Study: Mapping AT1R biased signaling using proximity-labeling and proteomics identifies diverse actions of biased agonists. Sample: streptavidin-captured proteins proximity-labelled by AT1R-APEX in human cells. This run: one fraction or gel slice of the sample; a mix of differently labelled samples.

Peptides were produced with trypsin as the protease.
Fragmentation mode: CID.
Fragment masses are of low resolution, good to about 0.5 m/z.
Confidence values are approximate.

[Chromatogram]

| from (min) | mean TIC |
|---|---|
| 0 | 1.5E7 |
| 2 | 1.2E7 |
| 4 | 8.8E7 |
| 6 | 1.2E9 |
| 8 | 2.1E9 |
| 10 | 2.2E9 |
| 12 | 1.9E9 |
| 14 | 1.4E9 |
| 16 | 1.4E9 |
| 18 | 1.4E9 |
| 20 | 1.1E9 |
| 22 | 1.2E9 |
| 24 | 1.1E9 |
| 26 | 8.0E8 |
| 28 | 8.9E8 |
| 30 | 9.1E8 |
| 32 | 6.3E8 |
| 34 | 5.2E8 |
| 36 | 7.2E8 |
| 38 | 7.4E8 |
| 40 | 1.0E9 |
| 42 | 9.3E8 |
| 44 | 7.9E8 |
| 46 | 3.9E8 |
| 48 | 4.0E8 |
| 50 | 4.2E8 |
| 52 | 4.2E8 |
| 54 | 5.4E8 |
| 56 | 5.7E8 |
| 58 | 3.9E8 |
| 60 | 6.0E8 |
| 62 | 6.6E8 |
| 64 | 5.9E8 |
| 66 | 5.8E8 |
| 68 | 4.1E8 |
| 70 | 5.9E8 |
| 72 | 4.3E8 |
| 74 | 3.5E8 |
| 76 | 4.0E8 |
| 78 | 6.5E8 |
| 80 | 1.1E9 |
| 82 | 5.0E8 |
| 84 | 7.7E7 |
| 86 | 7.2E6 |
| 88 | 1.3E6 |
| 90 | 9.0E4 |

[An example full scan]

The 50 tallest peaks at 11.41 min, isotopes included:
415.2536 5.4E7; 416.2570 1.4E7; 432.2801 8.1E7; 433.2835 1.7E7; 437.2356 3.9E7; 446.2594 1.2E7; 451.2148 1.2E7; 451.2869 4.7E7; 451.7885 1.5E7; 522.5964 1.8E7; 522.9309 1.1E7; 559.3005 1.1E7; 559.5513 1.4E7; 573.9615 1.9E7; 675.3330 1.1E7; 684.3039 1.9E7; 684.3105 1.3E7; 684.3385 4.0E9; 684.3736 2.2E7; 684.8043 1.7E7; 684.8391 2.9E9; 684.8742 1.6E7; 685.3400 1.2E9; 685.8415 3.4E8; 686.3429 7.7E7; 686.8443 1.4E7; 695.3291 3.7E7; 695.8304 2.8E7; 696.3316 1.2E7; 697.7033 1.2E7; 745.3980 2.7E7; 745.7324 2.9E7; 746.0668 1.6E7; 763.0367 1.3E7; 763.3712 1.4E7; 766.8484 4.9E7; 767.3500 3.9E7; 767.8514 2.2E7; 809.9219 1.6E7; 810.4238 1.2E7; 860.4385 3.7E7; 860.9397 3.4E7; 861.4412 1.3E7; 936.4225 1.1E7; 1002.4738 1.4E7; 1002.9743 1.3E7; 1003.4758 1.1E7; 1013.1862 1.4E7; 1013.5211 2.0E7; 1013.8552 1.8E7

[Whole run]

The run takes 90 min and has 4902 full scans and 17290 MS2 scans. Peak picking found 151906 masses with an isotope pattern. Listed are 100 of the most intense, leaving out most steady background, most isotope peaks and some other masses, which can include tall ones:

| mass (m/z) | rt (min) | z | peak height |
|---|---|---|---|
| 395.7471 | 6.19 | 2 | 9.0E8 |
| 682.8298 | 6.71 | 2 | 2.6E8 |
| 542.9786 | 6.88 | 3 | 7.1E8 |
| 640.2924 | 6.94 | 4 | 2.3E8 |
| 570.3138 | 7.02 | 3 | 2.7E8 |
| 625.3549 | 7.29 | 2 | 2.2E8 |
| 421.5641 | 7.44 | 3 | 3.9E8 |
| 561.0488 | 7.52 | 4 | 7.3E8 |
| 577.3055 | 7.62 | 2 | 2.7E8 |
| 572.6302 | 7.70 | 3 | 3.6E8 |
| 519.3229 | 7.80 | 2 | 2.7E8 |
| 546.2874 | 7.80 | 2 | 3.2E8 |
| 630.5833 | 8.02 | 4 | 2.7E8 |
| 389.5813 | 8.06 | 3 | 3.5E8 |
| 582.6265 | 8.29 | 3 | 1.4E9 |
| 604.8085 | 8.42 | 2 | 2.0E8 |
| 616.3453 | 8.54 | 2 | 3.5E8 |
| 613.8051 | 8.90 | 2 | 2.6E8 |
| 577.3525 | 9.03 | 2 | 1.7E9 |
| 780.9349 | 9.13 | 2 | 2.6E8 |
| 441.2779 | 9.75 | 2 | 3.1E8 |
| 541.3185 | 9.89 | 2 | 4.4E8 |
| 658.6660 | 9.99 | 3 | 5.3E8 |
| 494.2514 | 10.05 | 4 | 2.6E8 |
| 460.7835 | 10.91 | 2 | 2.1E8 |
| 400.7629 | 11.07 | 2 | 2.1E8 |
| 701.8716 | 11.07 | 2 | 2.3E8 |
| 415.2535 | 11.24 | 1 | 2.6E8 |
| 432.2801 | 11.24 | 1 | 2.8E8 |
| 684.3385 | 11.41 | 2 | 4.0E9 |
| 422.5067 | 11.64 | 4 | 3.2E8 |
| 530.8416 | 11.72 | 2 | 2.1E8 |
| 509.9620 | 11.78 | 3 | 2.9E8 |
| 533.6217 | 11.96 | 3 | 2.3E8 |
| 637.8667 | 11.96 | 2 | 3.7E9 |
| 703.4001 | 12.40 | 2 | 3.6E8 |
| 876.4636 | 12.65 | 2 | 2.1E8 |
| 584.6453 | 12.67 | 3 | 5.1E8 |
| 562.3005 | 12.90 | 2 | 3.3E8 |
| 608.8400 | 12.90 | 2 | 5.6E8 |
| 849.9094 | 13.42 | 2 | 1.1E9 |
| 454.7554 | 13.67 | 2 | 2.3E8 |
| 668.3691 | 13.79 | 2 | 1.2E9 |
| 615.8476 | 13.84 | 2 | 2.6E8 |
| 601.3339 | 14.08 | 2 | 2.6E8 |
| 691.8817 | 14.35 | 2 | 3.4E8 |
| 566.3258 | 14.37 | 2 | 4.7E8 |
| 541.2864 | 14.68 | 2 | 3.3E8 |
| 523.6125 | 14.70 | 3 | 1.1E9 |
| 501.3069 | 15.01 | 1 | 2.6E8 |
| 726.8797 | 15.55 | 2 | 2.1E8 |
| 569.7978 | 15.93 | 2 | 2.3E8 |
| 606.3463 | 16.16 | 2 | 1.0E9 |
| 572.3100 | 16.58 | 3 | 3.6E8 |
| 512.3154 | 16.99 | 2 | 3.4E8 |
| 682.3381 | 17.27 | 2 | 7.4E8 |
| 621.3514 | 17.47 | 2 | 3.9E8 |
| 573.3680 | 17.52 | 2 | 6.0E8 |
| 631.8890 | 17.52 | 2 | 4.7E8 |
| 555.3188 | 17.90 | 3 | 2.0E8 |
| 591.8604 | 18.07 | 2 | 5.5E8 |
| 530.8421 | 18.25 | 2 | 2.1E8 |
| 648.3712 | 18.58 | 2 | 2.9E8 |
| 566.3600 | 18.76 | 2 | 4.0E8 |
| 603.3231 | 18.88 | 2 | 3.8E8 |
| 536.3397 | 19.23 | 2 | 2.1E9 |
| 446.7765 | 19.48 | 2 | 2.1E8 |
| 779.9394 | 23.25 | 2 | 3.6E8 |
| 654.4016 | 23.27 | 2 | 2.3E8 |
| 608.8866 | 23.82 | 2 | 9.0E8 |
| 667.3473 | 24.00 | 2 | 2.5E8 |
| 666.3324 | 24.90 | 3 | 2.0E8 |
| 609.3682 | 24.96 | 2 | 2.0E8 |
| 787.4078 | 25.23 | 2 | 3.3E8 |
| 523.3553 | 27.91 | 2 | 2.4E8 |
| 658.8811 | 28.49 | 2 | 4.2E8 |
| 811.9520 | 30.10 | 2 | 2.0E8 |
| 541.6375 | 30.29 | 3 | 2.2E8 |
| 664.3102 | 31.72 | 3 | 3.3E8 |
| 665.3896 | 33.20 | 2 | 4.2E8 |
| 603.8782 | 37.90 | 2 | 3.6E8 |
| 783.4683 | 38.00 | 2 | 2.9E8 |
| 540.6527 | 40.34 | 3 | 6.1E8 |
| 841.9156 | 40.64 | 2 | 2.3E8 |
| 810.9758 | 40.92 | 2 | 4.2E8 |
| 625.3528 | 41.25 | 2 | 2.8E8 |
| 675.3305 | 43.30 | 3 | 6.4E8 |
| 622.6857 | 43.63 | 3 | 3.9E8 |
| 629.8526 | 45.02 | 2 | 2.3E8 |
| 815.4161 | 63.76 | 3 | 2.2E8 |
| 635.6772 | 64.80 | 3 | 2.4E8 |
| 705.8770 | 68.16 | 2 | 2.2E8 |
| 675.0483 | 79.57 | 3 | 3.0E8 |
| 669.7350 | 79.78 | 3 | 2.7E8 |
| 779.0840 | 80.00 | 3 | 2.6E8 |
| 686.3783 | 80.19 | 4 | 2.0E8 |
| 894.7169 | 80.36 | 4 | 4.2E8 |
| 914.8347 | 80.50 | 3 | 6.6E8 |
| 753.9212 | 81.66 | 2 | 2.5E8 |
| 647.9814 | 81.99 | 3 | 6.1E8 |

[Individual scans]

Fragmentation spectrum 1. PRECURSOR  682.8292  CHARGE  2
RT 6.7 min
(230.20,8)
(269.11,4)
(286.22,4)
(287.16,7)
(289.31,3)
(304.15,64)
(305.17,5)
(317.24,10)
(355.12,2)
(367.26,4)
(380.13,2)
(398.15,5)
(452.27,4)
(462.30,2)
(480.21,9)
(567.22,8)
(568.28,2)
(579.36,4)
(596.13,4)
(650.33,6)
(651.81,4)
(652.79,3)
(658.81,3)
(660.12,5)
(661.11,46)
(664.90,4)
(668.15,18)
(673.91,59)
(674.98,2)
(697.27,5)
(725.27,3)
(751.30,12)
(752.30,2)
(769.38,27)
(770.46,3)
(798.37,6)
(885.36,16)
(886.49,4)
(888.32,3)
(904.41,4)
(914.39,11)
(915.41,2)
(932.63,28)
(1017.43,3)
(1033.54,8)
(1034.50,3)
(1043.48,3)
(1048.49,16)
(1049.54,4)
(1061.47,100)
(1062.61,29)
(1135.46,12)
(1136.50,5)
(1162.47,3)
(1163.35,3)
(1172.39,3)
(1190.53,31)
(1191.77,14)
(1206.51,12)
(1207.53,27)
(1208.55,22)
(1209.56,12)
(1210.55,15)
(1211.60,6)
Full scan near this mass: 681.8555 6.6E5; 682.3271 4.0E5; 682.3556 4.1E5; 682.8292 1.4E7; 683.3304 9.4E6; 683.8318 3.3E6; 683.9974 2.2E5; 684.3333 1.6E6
Sequences that fit:
  [+229.1629]-SYSTTYEER (prob. 0.99)
Source protein: Neutral amino acid transporter B(0) (SLC1A5, Q15758)
Annotation:
m/z 286.22: y_2-H2O
m/z 287.16: y_2-NH3
m/z 289.31: a_1
m/z 304.15: y_2
m/z 317.24: b_1
m/z 452.27: a_2
m/z 462.30: b_2-H2O
m/z 480.21: b_2
m/z 567.22: b_3
m/z 568.28: b_3 13C
m/z 650.33: b_4-H2O
m/z 673.91: precursor-H2O^2+
m/z 697.27: y_5
m/z 751.30: b_5-H2O
m/z 752.30: b_5-H2O 13C
m/z 769.38: b_5
m/z 770.46: b_5 13C
m/z 798.37: y_6
m/z 885.36: y_7
m/z 886.49: y_7 13C
m/z 904.41: a_6
m/z 914.39: b_6-H2O
m/z 915.41: b_6-H2O 13C
m/z 1043.48: b_7-H2O
m/z 1048.49: y_8
m/z 1049.54: y_8 13C
m/z 1061.47: b_7
m/z 1062.61: b_7 13C
m/z 1190.53: b_8

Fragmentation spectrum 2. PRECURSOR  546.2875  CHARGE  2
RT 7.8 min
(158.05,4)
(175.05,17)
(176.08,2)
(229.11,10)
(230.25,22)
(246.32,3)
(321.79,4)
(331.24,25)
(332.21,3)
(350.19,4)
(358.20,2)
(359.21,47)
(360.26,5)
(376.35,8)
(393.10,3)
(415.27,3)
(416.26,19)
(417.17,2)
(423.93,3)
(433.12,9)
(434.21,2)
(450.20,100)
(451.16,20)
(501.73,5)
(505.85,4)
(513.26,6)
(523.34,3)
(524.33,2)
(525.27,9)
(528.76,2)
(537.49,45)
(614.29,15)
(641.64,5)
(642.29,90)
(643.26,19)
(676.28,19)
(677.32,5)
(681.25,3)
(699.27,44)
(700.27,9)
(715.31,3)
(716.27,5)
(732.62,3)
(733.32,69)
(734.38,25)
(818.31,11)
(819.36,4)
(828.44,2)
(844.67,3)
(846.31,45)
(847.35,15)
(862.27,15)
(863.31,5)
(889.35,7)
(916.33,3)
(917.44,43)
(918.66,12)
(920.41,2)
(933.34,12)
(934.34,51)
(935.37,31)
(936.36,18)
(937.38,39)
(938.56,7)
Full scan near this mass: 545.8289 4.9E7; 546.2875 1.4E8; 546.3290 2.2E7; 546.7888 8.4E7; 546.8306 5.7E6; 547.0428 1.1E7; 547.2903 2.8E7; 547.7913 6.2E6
Sequences that fit:
  [+229.1629]-EGPEGFAR (prob. 0.99)
Source protein: Pyruvate carboxylase, mitochondrial (PC, P11498)
Annotation:
m/z 158.05: y_1-NH3
m/z 175.05: y_1
m/z 229.11: y_2-NH3
m/z 331.24: a_1
m/z 359.21: b_1
m/z 360.26: b_1 13C
m/z 393.10: y_3
m/z 416.26: b_2
m/z 417.17: b_2 13C
m/z 433.12: y_4-NH3
m/z 434.21: y_4-NH3 13C
m/z 450.20: y_4
m/z 451.16: y_4 13C
m/z 513.26: b_3
m/z 537.49: precursor-H2O^2+
m/z 614.29: a_4
m/z 642.29: b_4
m/z 643.26: b_4 13C
m/z 676.28: y_6
m/z 677.32: y_6 13C
m/z 681.25: b_5-H2O
m/z 699.27: b_5
m/z 700.27: b_5 13C
m/z 715.31: y_7-H2O
m/z 716.27: y_7-NH3
m/z 733.32: y_7
m/z 734.38: y_7 13C
m/z 828.44: b_6-H2O
m/z 846.31: b_6
m/z 847.35: b_6 13C
m/z 917.44: b_7

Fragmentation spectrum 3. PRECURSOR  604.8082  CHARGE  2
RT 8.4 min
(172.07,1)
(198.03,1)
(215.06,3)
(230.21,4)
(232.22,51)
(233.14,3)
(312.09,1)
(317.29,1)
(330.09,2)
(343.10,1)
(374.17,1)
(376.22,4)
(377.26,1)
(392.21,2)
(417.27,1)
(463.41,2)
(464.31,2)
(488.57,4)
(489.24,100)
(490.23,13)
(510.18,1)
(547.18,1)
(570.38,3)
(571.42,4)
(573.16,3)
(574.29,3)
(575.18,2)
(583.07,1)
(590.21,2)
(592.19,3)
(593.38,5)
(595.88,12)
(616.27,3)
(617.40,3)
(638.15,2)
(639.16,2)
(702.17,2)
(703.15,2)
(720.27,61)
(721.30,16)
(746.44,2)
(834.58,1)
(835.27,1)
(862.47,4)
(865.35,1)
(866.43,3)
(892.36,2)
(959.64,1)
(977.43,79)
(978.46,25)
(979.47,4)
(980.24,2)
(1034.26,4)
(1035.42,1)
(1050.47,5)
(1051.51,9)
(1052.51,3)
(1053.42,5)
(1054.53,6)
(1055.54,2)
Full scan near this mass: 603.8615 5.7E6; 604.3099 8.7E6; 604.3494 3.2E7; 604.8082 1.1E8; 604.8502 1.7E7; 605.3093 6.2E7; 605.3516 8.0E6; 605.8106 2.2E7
Sequences that fit:
  [+229.1629]-SGDLPYDGR (prob. 0.99)
Source protein: Lipolysis-stimulated lipoprotein receptor (LSR, Q86X29)
Annotation:
m/z 215.06: y_2-NH3
m/z 232.22: y_2
m/z 489.24: b_3
m/z 490.23: b_3 13C
m/z 574.29: a_4
m/z 590.21: y_5-NH3
m/z 595.88: precursor-H2O^2+
m/z 720.27: y_6
m/z 721.30: y_6 13C
m/z 862.47: b_6
m/z 892.36: y_8
m/z 977.43: b_7
m/z 978.46: b_7 13C

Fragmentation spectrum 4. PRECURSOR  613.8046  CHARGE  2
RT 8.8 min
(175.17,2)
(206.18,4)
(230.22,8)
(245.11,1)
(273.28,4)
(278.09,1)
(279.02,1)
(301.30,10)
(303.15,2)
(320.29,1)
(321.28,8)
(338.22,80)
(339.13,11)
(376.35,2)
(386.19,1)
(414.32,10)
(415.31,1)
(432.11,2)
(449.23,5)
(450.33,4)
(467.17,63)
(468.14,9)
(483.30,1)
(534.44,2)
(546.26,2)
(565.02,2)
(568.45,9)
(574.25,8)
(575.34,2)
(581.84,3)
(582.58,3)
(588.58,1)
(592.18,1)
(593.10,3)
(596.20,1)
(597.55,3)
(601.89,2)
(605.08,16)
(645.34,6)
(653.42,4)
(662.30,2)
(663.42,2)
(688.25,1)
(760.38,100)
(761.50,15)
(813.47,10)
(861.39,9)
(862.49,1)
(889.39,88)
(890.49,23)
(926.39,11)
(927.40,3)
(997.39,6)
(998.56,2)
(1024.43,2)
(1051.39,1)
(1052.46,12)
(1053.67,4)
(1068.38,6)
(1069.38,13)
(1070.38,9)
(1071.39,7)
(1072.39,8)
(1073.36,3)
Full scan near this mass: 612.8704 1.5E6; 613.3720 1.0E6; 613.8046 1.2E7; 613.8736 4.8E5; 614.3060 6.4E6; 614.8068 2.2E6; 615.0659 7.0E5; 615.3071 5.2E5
Sequences that fit:
  [+229.1629]-ALC[+57.0215]ADEYR (prob. 0.99)
Source protein: Insulin receptor substrate 4 (IRS4, O14654)
Annotation:
m/z 273.28: a_1
m/z 301.30: b_1
m/z 338.22: y_2
m/z 414.32: b_2
m/z 415.31: b_2 13C
m/z 449.23: y_3-H2O
m/z 467.17: y_3
m/z 468.14: y_3 13C
m/z 574.25: b_3
m/z 575.34: b_3 13C
m/z 605.08: precursor-H2O^2+
m/z 645.34: b_4
m/z 653.42: y_5
m/z 760.38: b_5
m/z 761.50: b_5 13C
m/z 813.47: y_6
m/z 861.39: a_6
m/z 889.39: b_6
m/z 890.49: b_6 13C
m/z 926.39: y_7
m/z 927.40: y_7 13C
m/z 1052.46: b_7

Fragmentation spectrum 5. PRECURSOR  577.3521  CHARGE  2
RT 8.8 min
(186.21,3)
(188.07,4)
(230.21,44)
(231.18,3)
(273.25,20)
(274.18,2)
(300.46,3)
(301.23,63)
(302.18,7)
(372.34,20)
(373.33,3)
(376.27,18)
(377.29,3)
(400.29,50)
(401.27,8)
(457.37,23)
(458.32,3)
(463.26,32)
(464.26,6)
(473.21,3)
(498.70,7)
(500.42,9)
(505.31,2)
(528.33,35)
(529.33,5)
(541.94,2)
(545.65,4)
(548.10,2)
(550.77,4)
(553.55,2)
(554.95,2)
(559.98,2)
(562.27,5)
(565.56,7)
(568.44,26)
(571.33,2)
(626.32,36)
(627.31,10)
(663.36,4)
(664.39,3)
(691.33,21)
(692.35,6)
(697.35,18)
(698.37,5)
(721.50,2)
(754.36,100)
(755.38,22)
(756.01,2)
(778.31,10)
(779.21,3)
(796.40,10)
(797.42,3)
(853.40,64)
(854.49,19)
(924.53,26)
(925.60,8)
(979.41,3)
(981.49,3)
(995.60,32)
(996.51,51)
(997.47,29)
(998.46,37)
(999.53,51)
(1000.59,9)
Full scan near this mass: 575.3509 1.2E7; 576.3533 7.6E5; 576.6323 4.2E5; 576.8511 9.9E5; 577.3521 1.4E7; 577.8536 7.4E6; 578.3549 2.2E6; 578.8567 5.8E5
Sequences that fit:
  [+229.1629]-AVGAYSK[+229.1629] (prob. 0.99)
Source protein: Protease 1 (P15636, Achromobacter lyticus), a common contaminant
Annotation:
m/z 273.25: a_1
m/z 301.23: b_1
m/z 372.34: a_2
m/z 376.27: y_1
m/z 377.29: y_1 13C
m/z 400.29: b_2
m/z 401.27: b_2 13C
m/z 457.37: b_3
m/z 458.32: b_3 13C
m/z 463.26: y_2
m/z 464.26: y_2 13C
m/z 528.33: b_4
m/z 529.33: b_4 13C
m/z 568.44: precursor-H2O^2+
m/z 626.32: y_3
m/z 627.31: y_3 13C
m/z 663.36: a_5
m/z 691.33: b_5
m/z 692.35: b_5 13C
m/z 697.35: y_4
m/z 698.37: y_4 13C
m/z 754.36: y_5
m/z 755.38: y_5 13C
m/z 778.31: b_6
m/z 779.21: b_6 13C
m/z 853.40: y_6
m/z 854.49: y_6 13C

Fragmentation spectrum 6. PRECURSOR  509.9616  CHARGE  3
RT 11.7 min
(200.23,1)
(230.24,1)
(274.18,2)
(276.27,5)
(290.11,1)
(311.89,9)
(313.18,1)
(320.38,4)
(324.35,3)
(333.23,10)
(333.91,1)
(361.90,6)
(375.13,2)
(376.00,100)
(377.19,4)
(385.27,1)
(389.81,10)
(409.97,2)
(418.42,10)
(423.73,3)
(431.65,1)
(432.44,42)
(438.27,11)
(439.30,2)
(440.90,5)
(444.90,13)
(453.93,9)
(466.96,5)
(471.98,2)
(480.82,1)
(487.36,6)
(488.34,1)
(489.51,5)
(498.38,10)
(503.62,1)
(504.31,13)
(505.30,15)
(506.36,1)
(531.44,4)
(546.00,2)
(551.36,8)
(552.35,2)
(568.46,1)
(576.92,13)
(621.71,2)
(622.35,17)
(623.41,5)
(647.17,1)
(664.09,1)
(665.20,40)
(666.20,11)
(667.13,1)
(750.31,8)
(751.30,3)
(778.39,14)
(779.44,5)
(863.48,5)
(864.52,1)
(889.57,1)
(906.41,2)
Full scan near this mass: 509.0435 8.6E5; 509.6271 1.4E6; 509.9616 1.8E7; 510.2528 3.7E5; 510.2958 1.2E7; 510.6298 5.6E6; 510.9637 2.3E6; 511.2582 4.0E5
Sequences that fit:
  [+229.1629]-AHIAQLC[+57.0215]EK[+229.1629] (prob. 0.99)
Source protein: Clathrin heavy chain 1 (CLTC, Q00610) (or a close relative)
Annotation:
m/z 276.27: b_3^2+
m/z 311.89: b_4^2+
m/z 333.23: y_3^2+
m/z 376.00: b_5^2+
m/z 389.81: y_4^2+
m/z 432.44: b_6^2+
m/z 438.27: b_2
m/z 439.30: b_2 13C
m/z 444.90: y_5-H2O^2+
m/z 453.93: y_5^2+
m/z 487.36: y_2-H2O
m/z 488.34: y_2-H2O 13C
m/z 489.51: y_6^2+
m/z 505.30: y_2
m/z 506.36: y_2 13C
m/z 551.36: b_3
m/z 552.35: b_3 13C
m/z 576.92: b_8^2+
m/z 622.35: b_4
m/z 623.41: b_4 13C
m/z 665.20: y_3
m/z 666.20: y_3 13C
m/z 750.31: b_5
m/z 751.30: b_5 13C
m/z 778.39: y_4
m/z 779.44: y_4 13C
m/z 863.48: b_6
m/z 864.52: b_6 13C
m/z 906.41: y_5

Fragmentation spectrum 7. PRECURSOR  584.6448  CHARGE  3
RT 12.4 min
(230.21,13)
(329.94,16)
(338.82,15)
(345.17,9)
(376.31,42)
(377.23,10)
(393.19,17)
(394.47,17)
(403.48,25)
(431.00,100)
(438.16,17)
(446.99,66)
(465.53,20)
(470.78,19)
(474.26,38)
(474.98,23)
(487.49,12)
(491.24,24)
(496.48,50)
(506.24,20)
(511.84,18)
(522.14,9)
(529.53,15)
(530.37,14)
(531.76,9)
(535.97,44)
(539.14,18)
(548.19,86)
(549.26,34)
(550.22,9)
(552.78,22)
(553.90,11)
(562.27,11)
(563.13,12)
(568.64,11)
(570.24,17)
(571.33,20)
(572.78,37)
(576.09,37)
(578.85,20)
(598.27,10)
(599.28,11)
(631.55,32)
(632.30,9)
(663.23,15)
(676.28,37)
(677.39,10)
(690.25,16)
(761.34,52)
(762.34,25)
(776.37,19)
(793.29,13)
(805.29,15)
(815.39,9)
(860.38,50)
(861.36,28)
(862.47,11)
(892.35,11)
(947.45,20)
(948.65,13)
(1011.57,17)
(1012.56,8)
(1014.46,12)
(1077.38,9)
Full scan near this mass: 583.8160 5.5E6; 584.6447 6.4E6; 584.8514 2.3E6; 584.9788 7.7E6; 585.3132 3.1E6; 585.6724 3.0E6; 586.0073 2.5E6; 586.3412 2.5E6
Sequences that fit:
  [+229.1629]-YEPAAVSEQGDK[+229.1629] (prob. 0.99)
Source protein: Sodium/potassium-transporting ATPase subunit alpha-1 (ATP1A1, P05023)
Annotation:
m/z 338.82: y_4^2+
m/z 376.31: y_1
m/z 377.23: y_1 13C
m/z 393.19: b_1
m/z 431.00: b_6^2+
m/z 446.99: y_6^2+
m/z 474.26: b_7^2+
m/z 491.24: y_2
m/z 496.48: y_7^2+
m/z 522.14: b_2
m/z 531.76: y_8^2+
m/z 548.19: y_3
m/z 549.26: y_3 13C
m/z 578.85: precursor-H2O^3+
m/z 631.55: b_10^2+
m/z 676.28: y_4
m/z 677.39: y_4 13C
m/z 690.25: b_4
m/z 761.34: b_5
m/z 762.34: b_5 13C
m/z 805.29: y_5
m/z 860.38: b_6
m/z 861.36: b_6 13C
m/z 892.35: y_6
m/z 947.45: b_7

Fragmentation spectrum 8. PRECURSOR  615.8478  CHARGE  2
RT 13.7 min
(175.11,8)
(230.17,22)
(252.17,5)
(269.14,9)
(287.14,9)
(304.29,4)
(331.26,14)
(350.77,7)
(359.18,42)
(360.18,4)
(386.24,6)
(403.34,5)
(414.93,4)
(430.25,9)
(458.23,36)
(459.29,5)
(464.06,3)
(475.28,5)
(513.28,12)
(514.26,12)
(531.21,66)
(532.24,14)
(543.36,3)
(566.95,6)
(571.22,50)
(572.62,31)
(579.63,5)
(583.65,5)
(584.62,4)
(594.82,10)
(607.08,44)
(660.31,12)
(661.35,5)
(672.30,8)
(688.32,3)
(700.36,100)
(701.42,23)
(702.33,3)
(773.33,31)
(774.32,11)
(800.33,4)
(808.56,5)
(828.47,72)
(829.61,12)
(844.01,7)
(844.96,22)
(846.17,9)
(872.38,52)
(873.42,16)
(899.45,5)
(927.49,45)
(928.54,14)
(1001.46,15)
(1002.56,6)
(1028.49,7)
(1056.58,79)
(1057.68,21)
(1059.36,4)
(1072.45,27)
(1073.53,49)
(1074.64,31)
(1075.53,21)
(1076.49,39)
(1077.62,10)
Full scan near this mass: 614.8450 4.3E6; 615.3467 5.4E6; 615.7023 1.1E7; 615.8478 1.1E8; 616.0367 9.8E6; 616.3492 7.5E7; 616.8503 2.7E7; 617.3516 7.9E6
Sequences that fit:
  [+229.1629]-EVLEQVER (prob. 0.99)
Source protein: Tyrosine-protein kinase Yes (YES1, P07947) (or a close relative)
Annotation:
m/z 175.11: y_1
m/z 287.14: y_2-NH3
m/z 304.29: y_2
m/z 331.26: a_1
m/z 359.18: b_1
m/z 360.18: b_1 13C
m/z 386.24: y_3-NH3
m/z 403.34: y_3
m/z 430.25: a_2
m/z 458.23: b_2
m/z 459.29: b_2 13C
m/z 513.28: y_4-H2O
m/z 514.26: y_4-NH3
m/z 531.21: y_4
m/z 532.24: y_4 13C
m/z 543.36: a_3
m/z 571.22: b_3
m/z 607.08: precursor-H2O^2+
m/z 660.31: y_5
m/z 661.35: y_5 13C
m/z 700.36: b_4
m/z 701.42: b_4 13C
m/z 773.33: y_6
m/z 774.32: y_6 13C
m/z 800.33: a_5
m/z 828.47: b_5
m/z 829.61: b_5 13C
m/z 872.38: y_7
m/z 873.42: y_7 13C
m/z 899.45: a_6
m/z 927.49: b_6
m/z 928.54: b_6 13C
m/z 1028.49: a_7
m/z 1056.58: b_7
m/z 1057.68: b_7 13C

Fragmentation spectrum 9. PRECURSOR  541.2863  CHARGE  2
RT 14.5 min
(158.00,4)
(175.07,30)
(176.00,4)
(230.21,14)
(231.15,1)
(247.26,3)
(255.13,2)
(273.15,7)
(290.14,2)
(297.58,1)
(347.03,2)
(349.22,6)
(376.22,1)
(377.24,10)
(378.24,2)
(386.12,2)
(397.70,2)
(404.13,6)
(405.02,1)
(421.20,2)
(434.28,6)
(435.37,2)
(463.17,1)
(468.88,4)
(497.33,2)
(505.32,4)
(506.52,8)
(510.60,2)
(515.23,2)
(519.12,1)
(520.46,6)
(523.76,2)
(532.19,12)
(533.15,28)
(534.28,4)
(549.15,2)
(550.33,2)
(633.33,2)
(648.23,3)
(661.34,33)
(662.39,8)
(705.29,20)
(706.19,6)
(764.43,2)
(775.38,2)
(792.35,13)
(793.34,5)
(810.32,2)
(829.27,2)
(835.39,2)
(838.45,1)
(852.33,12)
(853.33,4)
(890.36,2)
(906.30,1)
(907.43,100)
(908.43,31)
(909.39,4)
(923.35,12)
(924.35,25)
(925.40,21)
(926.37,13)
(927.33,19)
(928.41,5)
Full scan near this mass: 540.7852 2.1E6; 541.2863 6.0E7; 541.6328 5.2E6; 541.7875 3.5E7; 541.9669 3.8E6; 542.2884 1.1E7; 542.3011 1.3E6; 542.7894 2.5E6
Sequences that fit:
  [+229.1629]-FGVQMDR (prob. 0.99)
Source protein: Src substrate cortactin (CTTN, Q14247)
Annotation:
m/z 158.00: y_1-NH3
m/z 175.07: y_1
m/z 273.15: y_2-NH3
m/z 290.14: y_2
m/z 349.22: a_1
m/z 377.24: b_1
m/z 378.24: b_1 13C
m/z 404.13: y_3-NH3
m/z 405.02: y_3-NH3 13C
m/z 421.20: y_3
m/z 434.28: b_2
m/z 435.37: b_2 13C
m/z 505.32: a_3
m/z 533.15: b_3
m/z 534.28: b_3 13C
m/z 549.15: y_4
m/z 648.23: y_5
m/z 661.34: b_4
m/z 662.39: b_4 13C
m/z 705.29: y_6
m/z 706.19: y_6 13C
m/z 792.35: b_5
m/z 793.34: b_5 13C
m/z 890.36: b_6-NH3
m/z 907.43: b_6
m/z 908.43: b_6 13C

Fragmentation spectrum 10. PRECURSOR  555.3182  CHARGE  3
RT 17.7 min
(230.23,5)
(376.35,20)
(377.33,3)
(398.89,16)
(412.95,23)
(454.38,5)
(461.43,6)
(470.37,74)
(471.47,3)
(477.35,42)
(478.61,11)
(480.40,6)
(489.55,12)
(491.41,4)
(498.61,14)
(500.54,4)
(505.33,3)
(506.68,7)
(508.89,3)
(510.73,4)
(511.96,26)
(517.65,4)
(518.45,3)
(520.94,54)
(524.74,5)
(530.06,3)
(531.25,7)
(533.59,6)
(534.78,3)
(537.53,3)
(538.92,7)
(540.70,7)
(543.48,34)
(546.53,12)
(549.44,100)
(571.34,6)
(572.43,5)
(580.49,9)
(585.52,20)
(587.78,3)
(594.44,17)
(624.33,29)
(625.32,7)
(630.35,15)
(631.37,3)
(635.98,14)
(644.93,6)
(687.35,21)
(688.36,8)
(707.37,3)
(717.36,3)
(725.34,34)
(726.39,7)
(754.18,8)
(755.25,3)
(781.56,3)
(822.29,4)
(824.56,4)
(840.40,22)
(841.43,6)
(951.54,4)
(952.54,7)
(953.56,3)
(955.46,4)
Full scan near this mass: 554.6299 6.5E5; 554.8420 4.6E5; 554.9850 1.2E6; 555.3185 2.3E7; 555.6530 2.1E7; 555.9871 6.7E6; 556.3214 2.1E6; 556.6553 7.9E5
Sequences that fit:
  [+229.1629]-STLVGHDTFTK[+229.1629] (prob. 0.99)
Source protein: Streptavidin (P22629, Streptomyces avidinii), a common contaminant
Annotation:
m/z 376.35: y_1
m/z 377.33: y_1 13C
m/z 412.95: b_6^2+
m/z 470.37: b_7^2+
m/z 477.35: y_2
m/z 489.55: y_6^2+
m/z 511.96: b_8-H2O^2+
m/z 520.94: b_8^2+
m/z 531.25: b_3
m/z 549.44: precursor-H2O^3+
m/z 585.52: b_9-H2O^2+
m/z 594.44: b_9^2+
m/z 624.33: y_3
m/z 625.32: y_3 13C
m/z 630.35: b_4
m/z 631.37: b_4 13C
m/z 635.98: b_10-H2O^2+
m/z 644.93: b_10^2+
m/z 687.35: b_5
m/z 688.36: b_5 13C
m/z 707.37: y_4-H2O
m/z 725.34: y_4
m/z 726.39: y_4 13C
m/z 824.56: b_6
m/z 840.40: y_5
m/z 841.43: y_5 13C

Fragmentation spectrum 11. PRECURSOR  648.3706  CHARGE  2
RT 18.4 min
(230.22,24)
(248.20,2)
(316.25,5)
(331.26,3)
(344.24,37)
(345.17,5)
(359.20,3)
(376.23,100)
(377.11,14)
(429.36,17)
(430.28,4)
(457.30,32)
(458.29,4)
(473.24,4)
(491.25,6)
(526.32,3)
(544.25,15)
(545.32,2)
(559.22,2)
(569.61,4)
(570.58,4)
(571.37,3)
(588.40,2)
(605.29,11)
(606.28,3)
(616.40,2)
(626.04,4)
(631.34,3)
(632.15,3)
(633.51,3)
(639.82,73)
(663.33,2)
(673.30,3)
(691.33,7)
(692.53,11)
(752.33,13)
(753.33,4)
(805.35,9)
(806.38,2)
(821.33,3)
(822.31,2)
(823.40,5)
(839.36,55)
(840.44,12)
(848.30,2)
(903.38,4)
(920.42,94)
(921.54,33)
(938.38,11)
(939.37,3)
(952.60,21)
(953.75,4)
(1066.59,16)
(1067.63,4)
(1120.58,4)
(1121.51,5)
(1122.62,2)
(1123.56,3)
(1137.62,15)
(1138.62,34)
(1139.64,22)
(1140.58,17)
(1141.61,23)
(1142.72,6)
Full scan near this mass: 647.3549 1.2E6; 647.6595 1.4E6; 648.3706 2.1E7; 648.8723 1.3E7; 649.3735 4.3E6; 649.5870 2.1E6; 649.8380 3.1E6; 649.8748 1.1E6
Sequences that fit:
  [+229.1629]-NISFNDK[+229.1629] (prob. 0.99)
Source protein: Ezrin (EZR, P15311) (or a close relative)
Annotation:
m/z 316.25: a_1
m/z 344.24: b_1
m/z 359.20: y_1-NH3
m/z 376.23: y_1
m/z 377.11: y_1 13C
m/z 429.36: a_2
m/z 457.30: b_2
m/z 458.29: b_2 13C
m/z 473.24: y_2-H2O
m/z 491.25: y_2
m/z 526.32: b_3-H2O
m/z 544.25: b_3
m/z 545.32: b_3 13C
m/z 605.29: y_3
m/z 606.28: y_3 13C
m/z 663.33: a_4
m/z 673.30: b_4-H2O
m/z 691.33: b_4
m/z 752.33: y_4
m/z 753.33: y_4 13C
m/z 805.35: b_5
m/z 806.38: b_5 13C
m/z 821.33: y_5-H2O
m/z 839.36: y_5
m/z 840.44: y_5 13C
m/z 903.38: b_6-NH3
m/z 920.42: b_6
m/z 921.54: b_6 13C
m/z 952.60: y_6
m/z 953.75: y_6 13C

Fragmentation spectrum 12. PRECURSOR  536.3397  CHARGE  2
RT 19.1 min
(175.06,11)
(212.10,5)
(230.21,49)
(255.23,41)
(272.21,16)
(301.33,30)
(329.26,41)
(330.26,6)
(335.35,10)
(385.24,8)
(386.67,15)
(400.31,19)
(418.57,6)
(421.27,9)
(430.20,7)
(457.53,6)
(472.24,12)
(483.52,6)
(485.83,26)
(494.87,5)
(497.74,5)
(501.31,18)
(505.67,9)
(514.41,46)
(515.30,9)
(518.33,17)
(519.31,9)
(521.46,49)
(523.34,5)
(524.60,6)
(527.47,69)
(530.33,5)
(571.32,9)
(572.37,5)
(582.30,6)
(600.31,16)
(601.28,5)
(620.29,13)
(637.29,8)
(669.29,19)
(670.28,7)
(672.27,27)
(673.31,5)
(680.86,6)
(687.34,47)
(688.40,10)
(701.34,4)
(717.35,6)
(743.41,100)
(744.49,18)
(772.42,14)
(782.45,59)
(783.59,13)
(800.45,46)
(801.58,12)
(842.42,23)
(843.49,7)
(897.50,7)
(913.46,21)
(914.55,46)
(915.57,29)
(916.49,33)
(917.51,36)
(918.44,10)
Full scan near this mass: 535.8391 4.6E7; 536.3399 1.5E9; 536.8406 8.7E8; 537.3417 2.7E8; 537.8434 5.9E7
Sequences that fit:
  [+229.1629]-VATVSLPR (prob. 0.99)
Source protein: Trypsin (P00761, Sus scrofa), a common contaminant
Annotation:
m/z 175.06: y_1
m/z 272.21: y_2
m/z 301.33: a_1
m/z 329.26: b_1
m/z 385.24: y_3
m/z 400.31: b_2
m/z 472.24: y_4
m/z 501.31: b_3
m/z 527.47: precursor-H2O^2+
m/z 571.32: y_5
m/z 582.30: b_4-H2O
m/z 600.31: b_4
m/z 601.28: b_4 13C
m/z 669.29: b_5-H2O
m/z 670.28: b_5-H2O 13C
m/z 672.27: y_6
m/z 673.31: y_6 13C
m/z 687.34: b_5
m/z 688.40: b_5 13C
m/z 743.41: y_7
m/z 744.49: y_7 13C
m/z 782.45: b_6-H2O
m/z 783.59: b_6-H2O 13C
m/z 800.45: b_6
m/z 801.58: b_6 13C
m/z 897.50: b_7

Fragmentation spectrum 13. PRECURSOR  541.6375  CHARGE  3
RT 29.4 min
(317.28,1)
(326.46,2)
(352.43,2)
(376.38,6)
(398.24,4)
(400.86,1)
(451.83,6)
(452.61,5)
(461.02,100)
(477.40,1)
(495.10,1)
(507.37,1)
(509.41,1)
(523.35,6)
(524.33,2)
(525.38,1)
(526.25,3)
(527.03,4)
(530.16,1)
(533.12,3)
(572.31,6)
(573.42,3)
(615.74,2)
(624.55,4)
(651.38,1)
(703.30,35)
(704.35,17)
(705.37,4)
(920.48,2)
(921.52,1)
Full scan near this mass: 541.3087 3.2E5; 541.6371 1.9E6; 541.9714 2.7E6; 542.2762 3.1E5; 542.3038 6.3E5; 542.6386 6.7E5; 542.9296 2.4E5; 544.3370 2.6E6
Sequences that fit:
  [+229.1629]-ATAVMPDGQFK[+229.1629] (prob. 0.99)
Source protein: Peroxiredoxin-1 (PRDX1, Q06830)
Annotation:
m/z 376.38: y_1
m/z 451.83: y_6-H2O^2+
m/z 461.02: y_6^2+
m/z 523.35: y_2
m/z 524.33: y_2 13C
m/z 526.25: y_7^2+
m/z 572.31: b_4
m/z 573.42: b_4 13C
m/z 624.55: b_10^2+
m/z 703.30: b_5
m/z 704.35: b_5 13C
m/z 920.48: y_6

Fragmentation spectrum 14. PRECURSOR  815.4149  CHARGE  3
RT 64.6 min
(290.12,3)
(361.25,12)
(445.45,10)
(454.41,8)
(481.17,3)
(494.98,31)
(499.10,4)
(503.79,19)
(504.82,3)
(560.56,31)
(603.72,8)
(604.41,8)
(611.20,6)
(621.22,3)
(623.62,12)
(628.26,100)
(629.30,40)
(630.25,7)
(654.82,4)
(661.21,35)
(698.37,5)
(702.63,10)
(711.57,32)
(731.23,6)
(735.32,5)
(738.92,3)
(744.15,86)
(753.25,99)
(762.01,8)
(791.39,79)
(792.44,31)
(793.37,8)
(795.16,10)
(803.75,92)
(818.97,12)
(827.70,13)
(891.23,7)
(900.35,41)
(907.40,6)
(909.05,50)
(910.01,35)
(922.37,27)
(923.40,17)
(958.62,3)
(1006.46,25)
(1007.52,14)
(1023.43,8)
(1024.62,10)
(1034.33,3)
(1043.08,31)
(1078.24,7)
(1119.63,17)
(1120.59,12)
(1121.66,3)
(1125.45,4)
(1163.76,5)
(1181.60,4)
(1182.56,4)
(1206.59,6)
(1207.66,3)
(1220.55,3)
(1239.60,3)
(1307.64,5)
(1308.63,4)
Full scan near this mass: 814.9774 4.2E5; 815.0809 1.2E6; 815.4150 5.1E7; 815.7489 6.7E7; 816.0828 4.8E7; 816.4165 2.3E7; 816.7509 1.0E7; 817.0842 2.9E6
Sequences that fit:
  [+229.1629]-DLYANTVLSGGTTMYPGIADR (prob. 0.99)
Source protein: Actin, cytoplasmic 2 (ACTG1, P63261) (or a close relative)
Annotation:
m/z 290.12: y_2
m/z 361.25: y_3
m/z 454.41: b_6^2+
m/z 603.72: b_9^2+
m/z 621.22: b_3
m/z 628.26: y_6
m/z 629.30: y_6 13C
m/z 661.21: b_11^2+
m/z 711.57: b_12^2+
m/z 762.01: b_13^2+
m/z 791.39: y_7
m/z 792.44: y_7 13C
m/z 827.70: b_14^2+
m/z 907.40: b_6
m/z 909.05: b_15^2+
m/z 922.37: y_8
m/z 923.40: y_8 13C
m/z 1006.46: b_7
m/z 1007.52: b_7 13C
m/z 1023.43: y_9
m/z 1119.63: b_8
m/z 1120.59: b_8 13C
m/z 1181.60: y_11
m/z 1182.56: y_11 13C
m/z 1206.59: b_9
m/z 1207.66: b_9 13C
m/z 1220.55: y_12-H2O
m/z 1307.64: y_13-H2O
m/z 1308.63: y_13-H2O 13C

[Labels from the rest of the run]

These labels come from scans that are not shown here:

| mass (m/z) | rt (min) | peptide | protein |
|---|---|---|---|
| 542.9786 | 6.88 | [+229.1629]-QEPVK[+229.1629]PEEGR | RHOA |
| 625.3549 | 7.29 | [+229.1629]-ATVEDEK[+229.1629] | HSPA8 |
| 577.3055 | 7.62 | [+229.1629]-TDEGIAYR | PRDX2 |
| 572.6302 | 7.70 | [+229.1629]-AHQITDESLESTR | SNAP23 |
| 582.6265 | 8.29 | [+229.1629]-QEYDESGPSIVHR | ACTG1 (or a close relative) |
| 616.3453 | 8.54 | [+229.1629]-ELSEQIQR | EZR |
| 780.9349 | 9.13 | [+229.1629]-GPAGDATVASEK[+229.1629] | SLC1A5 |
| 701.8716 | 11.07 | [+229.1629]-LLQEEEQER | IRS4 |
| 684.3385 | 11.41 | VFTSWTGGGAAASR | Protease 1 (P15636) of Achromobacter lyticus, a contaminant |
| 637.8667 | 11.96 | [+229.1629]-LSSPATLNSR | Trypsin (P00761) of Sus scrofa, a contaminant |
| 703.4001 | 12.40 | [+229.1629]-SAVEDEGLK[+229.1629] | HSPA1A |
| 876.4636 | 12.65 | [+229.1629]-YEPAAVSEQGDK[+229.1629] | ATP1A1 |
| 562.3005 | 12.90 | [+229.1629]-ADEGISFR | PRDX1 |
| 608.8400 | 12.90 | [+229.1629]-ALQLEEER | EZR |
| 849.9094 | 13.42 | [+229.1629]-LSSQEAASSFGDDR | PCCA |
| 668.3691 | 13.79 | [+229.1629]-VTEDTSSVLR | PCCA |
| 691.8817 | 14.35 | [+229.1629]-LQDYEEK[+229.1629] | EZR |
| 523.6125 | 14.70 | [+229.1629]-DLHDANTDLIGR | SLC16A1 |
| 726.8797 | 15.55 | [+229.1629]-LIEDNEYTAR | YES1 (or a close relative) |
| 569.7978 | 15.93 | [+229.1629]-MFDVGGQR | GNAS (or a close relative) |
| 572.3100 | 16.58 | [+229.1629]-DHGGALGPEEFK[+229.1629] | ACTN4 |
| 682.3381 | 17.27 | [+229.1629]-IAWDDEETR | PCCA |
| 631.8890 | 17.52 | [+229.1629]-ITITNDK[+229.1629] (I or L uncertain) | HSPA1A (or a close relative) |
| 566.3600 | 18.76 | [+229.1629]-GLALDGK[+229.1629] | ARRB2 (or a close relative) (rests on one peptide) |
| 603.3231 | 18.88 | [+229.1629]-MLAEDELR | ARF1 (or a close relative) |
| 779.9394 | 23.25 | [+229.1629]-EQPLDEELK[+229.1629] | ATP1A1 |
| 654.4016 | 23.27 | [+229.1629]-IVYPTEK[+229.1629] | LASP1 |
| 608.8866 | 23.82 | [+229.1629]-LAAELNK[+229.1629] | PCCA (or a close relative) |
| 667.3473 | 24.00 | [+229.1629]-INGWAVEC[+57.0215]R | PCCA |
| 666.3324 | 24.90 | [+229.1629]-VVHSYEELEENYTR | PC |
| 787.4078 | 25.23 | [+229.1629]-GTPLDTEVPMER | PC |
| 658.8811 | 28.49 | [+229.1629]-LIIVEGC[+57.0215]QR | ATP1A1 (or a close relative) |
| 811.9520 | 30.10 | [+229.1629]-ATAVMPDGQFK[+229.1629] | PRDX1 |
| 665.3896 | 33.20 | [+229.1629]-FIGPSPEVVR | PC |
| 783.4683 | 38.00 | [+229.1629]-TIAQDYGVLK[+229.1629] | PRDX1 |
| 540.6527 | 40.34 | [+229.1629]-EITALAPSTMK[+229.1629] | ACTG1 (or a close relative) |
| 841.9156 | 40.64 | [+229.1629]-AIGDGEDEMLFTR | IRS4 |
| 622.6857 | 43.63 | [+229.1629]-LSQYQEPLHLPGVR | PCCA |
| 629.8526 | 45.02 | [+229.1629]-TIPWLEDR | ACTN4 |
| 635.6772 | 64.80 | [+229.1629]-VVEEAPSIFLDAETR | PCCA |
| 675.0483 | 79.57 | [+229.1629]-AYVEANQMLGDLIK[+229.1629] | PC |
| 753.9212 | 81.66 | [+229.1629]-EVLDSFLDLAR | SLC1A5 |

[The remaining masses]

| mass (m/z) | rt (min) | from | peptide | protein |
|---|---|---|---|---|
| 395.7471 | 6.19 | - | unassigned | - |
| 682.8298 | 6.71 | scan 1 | [+229.1629]-SYSTTYEER | SLC1A5 |
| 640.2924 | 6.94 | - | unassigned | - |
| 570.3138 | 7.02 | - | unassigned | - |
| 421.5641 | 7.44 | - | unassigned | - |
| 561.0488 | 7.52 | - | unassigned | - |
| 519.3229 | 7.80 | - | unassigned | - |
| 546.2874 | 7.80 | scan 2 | [+229.1629]-EGPEGFAR | PC |
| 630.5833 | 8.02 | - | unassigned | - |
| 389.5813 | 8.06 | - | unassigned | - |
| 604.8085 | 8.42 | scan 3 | [+229.1629]-SGDLPYDGR | LSR |
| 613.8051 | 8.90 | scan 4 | [+229.1629]-ALC[+57.0215]ADEYR | IRS4 |
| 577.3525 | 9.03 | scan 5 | [+229.1629]-AVGAYSK[+229.1629] | Protease 1 (P15636) of Achromobacter lyticus, a contaminant |
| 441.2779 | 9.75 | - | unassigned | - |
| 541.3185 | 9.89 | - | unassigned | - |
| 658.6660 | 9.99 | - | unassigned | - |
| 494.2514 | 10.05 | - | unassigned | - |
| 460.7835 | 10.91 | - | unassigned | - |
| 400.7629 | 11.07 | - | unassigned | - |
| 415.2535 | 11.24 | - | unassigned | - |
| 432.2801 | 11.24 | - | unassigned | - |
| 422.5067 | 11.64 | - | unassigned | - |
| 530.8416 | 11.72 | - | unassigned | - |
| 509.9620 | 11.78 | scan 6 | [+229.1629]-AHIAQLC[+57.0215]EK[+229.1629] | CLTC (or a close relative) |
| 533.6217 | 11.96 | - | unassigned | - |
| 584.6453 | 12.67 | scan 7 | [+229.1629]-YEPAAVSEQGDK[+229.1629] | ATP1A1 |
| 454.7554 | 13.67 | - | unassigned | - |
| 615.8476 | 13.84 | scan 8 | [+229.1629]-EVLEQVER | YES1 (or a close relative) |
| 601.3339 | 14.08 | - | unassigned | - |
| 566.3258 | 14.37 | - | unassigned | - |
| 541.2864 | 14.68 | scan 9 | [+229.1629]-FGVQMDR | CTTN |
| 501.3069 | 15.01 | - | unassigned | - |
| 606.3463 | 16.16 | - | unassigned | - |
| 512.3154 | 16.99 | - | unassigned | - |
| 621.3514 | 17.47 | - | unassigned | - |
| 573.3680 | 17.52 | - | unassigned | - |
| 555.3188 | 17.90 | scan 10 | [+229.1629]-STLVGHDTFTK[+229.1629] | Streptavidin (P22629) of Streptomyces avidinii, a contaminant |
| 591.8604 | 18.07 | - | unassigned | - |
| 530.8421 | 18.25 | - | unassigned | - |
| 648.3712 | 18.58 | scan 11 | [+229.1629]-NISFNDK[+229.1629] | EZR (or a close relative) |
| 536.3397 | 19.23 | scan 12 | [+229.1629]-VATVSLPR | Trypsin (P00761) of Sus scrofa, a contaminant |
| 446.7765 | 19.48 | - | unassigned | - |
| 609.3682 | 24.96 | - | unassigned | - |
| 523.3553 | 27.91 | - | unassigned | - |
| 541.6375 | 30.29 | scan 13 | [+229.1629]-ATAVMPDGQFK[+229.1629] | PRDX1 |
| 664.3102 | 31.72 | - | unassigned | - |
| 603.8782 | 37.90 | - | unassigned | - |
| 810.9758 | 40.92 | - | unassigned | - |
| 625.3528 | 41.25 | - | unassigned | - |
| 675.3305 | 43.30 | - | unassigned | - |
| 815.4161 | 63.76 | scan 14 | [+229.1629]-DLYANTVLSGGTTMYPGIADR | ACTG1 (or a close relative) |
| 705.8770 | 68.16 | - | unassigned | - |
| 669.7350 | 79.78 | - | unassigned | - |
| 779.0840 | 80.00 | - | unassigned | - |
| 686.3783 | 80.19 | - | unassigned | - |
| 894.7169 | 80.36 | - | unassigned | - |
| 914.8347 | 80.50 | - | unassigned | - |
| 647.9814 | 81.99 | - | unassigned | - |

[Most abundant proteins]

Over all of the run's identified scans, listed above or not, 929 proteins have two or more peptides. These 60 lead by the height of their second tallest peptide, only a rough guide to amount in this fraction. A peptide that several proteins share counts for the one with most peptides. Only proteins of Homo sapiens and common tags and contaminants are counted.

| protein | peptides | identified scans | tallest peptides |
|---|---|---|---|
| Trypsin (P00761, Sus scrofa), a common contaminant | 7 | 33 | 3.7E9 2.1E9 1.8E8 |
| Protease 1 (P15636, Achromobacter lyticus), a common contaminant | 23 | 35 | 4.0E9 1.7E9 1.7E8 |
| Propionyl-CoA carboxylase alpha chain, mitochondrial (PCCA, P05165) | 40 | 93 | 1.2E9 1.1E9 9.0E8 |
| Actin, cytoplasmic 2 (ACTG1, P63261) | 22 | 75 | 1.4E9 1.0E9 8.9E8 |
| Heat shock 70 kDa protein 1A (HSPA1A, P0DMV8) | 22 | 45 | 1.0E9 4.7E8 3.6E8 |
| Sodium/potassium-transporting ATPase subunit alpha-1 (ATP1A1, P05023) | 26 | 56 | 5.1E8 4.2E8 3.6E8 |
| Ezrin (EZR, P15311) | 18 | 24 | 5.6E8 3.5E8 3.4E8 |
| Pyruvate carboxylase, mitochondrial (PC, P11498) | 46 | 88 | 4.2E8 3.3E8 3.2E8 |
| Peroxiredoxin-1 (PRDX1, Q06830) | 8 | 16 | 3.3E8 2.9E8 2.2E8 |
| Neutral amino acid transporter B(0) (SLC1A5, Q15758) | 8 | 12 | 2.6E8 2.6E8 2.5E8 |
| Alpha-actinin-4 (ACTN4, O43707) | 43 | 72 | 3.6E8 2.3E8 1.9E8 |
| Insulin receptor substrate 4 (IRS4, O14654) | 33 | 47 | 2.6E8 2.3E8 2.3E8 |
| Tyrosine-protein kinase Yes (YES1, P07947) | 10 | 12 | 2.6E8 2.1E8 3.0E7 |
| Clathrin heavy chain 1 (CLTC, Q00610) | 43 | 58 | 2.9E8 2.0E8 1.9E8 |
| Tubulin alpha-1B chain (TUBA1B, P68363) (or a close relative) | 19 | 25 | 4.9E8 2.0E8 1.8E8 |
| Src substrate cortactin (CTTN, Q14247) | 17 | 28 | 3.3E8 1.8E8 1.7E8 |
| Catenin delta-1 (CTNND1, O60716) | 20 | 37 | 1.8E8 1.6E8 9.5E7 |
| Lipolysis-stimulated lipoprotein receptor (LSR, Q86X29) | 14 | 23 | 2.0E8 1.6E8 4.6E7 |
| Streptavidin (P22629, Streptomyces avidinii), a common contaminant | 14 | 22 | 2.0E8 1.6E8 6.0E7 |
| LIM and SH3 domain protein 1 (LASP1, Q14847) | 8 | 11 | 2.3E8 1.4E8 2.8E7 |
| Ubiquitin-ribosomal protein eL40 fusion protein (UBA52, P62987) (or a close relative) | 5 | 5 | 2.2E8 1.4E8 1.4E7 |
| Acetyl-CoA carboxylase 1 (ACACA, Q13085) | 60 | 89 | 1.2E8 1.1E8 1.1E8 |
| Heat shock cognate 71 kDa protein (HSPA8, P11142) | 15 | 23 | 2.2E8 1.1E8 5.8E7 |
| 14-3-3 protein epsilon (YWHAE, P62258) | 8 | 13 | 1.4E8 1.1E8 6.3E7 |
| Drebrin (DBN1, Q16643) | 17 | 24 | 6.0E8 9.6E7 9.4E7 |
| Filamin-A (FLNA, P21333) | 59 | 78 | 1.7E8 8.8E7 8.5E7 |
| Junction plakoglobin (JUP, P14923) | 20 | 39 | 8.8E7 8.8E7 8.6E7 |
| Programmed cell death 6-interacting protein (PDCD6IP, Q8WUM4) | 17 | 22 | 9.2E7 8.5E7 8.5E7 |
| Band 4.1-like protein 2 (EPB41L2, O43491) | 25 | 36 | 1.8E8 8.4E7 6.3E7 |
| Methylcrotonoyl-CoA carboxylase subunit alpha, mitochondrial (MCCC1, Q96RQ3) | 17 | 30 | 1.0E8 8.4E7 5.6E7 |
| Plastin-3 (PLS3, P13797) | 18 | 25 | 9.9E7 7.5E7 6.2E7 |
| Guanine nucleotide-binding protein G(s) subunit alpha isoforms short (GNAS, P63092) | 11 | 12 | 2.3E8 7.5E7 2.8E7 |
| Band 4.1-like protein 3 (EPB41L3, Q9Y2J2) | 27 | 34 | 8.2E7 7.3E7 7.3E7 |
| Desmoglein-2 (DSG2, Q14126) | 18 | 23 | 1.4E8 7.1E7 6.2E7 |
| Synaptosomal-associated protein 23 (SNAP23, O00161) | 12 | 18 | 3.6E8 7.1E7 2.7E7 |
| Poly(rC)-binding protein 2 (PCBP2, Q15366) | 5 | 5 | 6.9E7 6.8E7 6.3E7 |
| Peptidyl-prolyl cis-trans isomerase FKBP4 (FKBP4, Q02790) | 14 | 16 | 8.1E7 6.3E7 4.9E7 |
| Monocarboxylate transporter 1 (SLC16A1, P53985) | 4 | 10 | 1.1E9 6.3E7 3.1E7 |
| Peroxiredoxin-2 (PRDX2, P32119) | 5 | 9 | 2.7E8 6.3E7 5.8E7 |
| Heat shock protein HSP 90-alpha (HSP90AA1, P07900) | 17 | 20 | 9.1E7 6.2E7 3.6E7 |
| Synaptosomal-associated protein 29 (SNAP29, O95721) | 5 | 5 | 8.0E7 6.1E7 2.4E7 |
| A-kinase anchor protein 12 (AKAP12, Q02952) | 28 | 30 | 9.6E7 6.0E7 4.7E7 |
| Myristoylated alanine-rich C-kinase substrate (MARCKS, P29966) | 7 | 10 | 6.7E7 5.8E7 4.5E7 |
| Myosin-9 (MYH9, P35579) | 39 | 44 | 5.5E7 5.4E7 4.5E7 |
| Catenin beta-1 (CTNNB1, P35222) | 11 | 22 | 7.6E7 5.4E7 4.0E7 |
| LIM domain and actin-binding protein 1 (LIMA1, Q9UHB6) | 11 | 17 | 7.2E7 5.4E7 2.1E7 |
| Peripheral plasma membrane protein CASK (CASK, O14936) | 19 | 27 | 1.3E8 5.0E7 4.2E7 |
| Creatine kinase B-type (CKB, P12277) | 13 | 21 | 1.5E8 5.0E7 4.0E7 |
| Hepatocyte growth factor-regulated tyrosine kinase substrate (HGS, O14964) | 13 | 18 | 9.4E7 5.0E7 3.1E7 |
| Plasma membrane calcium-transporting ATPase 1 (ATP2B1, P20020) | 14 | 21 | 5.4E7 4.9E7 1.9E7 |
| Afadin (AFDN, P55196) | 37 | 44 | 6.3E7 4.7E7 2.9E7 |
| WW domain-binding protein 2 (WBP2, Q969T9) | 2 | 4 | 5.8E7 4.6E7 |
| Microtubule-associated protein 1B (MAP1B, P46821) | 25 | 33 | 6.6E7 4.5E7 3.7E7 |
| ATP-dependent RNA helicase DDX3X (DDX3X, O00571) | 12 | 17 | 7.1E7 4.5E7 2.3E7 |
| Transforming protein RhoA (RHOA, P61586) | 6 | 7 | 7.1E8 4.4E7 9.8E6 |
| Keratin, type II cytoskeletal 1 (KRT1, P04264), a common contaminant | 13 | 17 | 5.2E7 4.3E7 2.6E7 |
| Lactoylglutathione lyase (GLO1, Q04760) | 4 | 7 | 1.3E8 4.3E7 7.6E6 |
| Occludin (OCLN, Q16625) | 8 | 15 | 8.3E7 4.2E7 3.6E7 |
| Coronin-1C (CORO1C, Q9ULV4) | 3 | 4 | 4.7E7 4.2E7 1.0E6 |
| Annexin A11 (ANXA11, P50995) | 4 | 5 | 5.8E7 4.0E7 3.4E7 |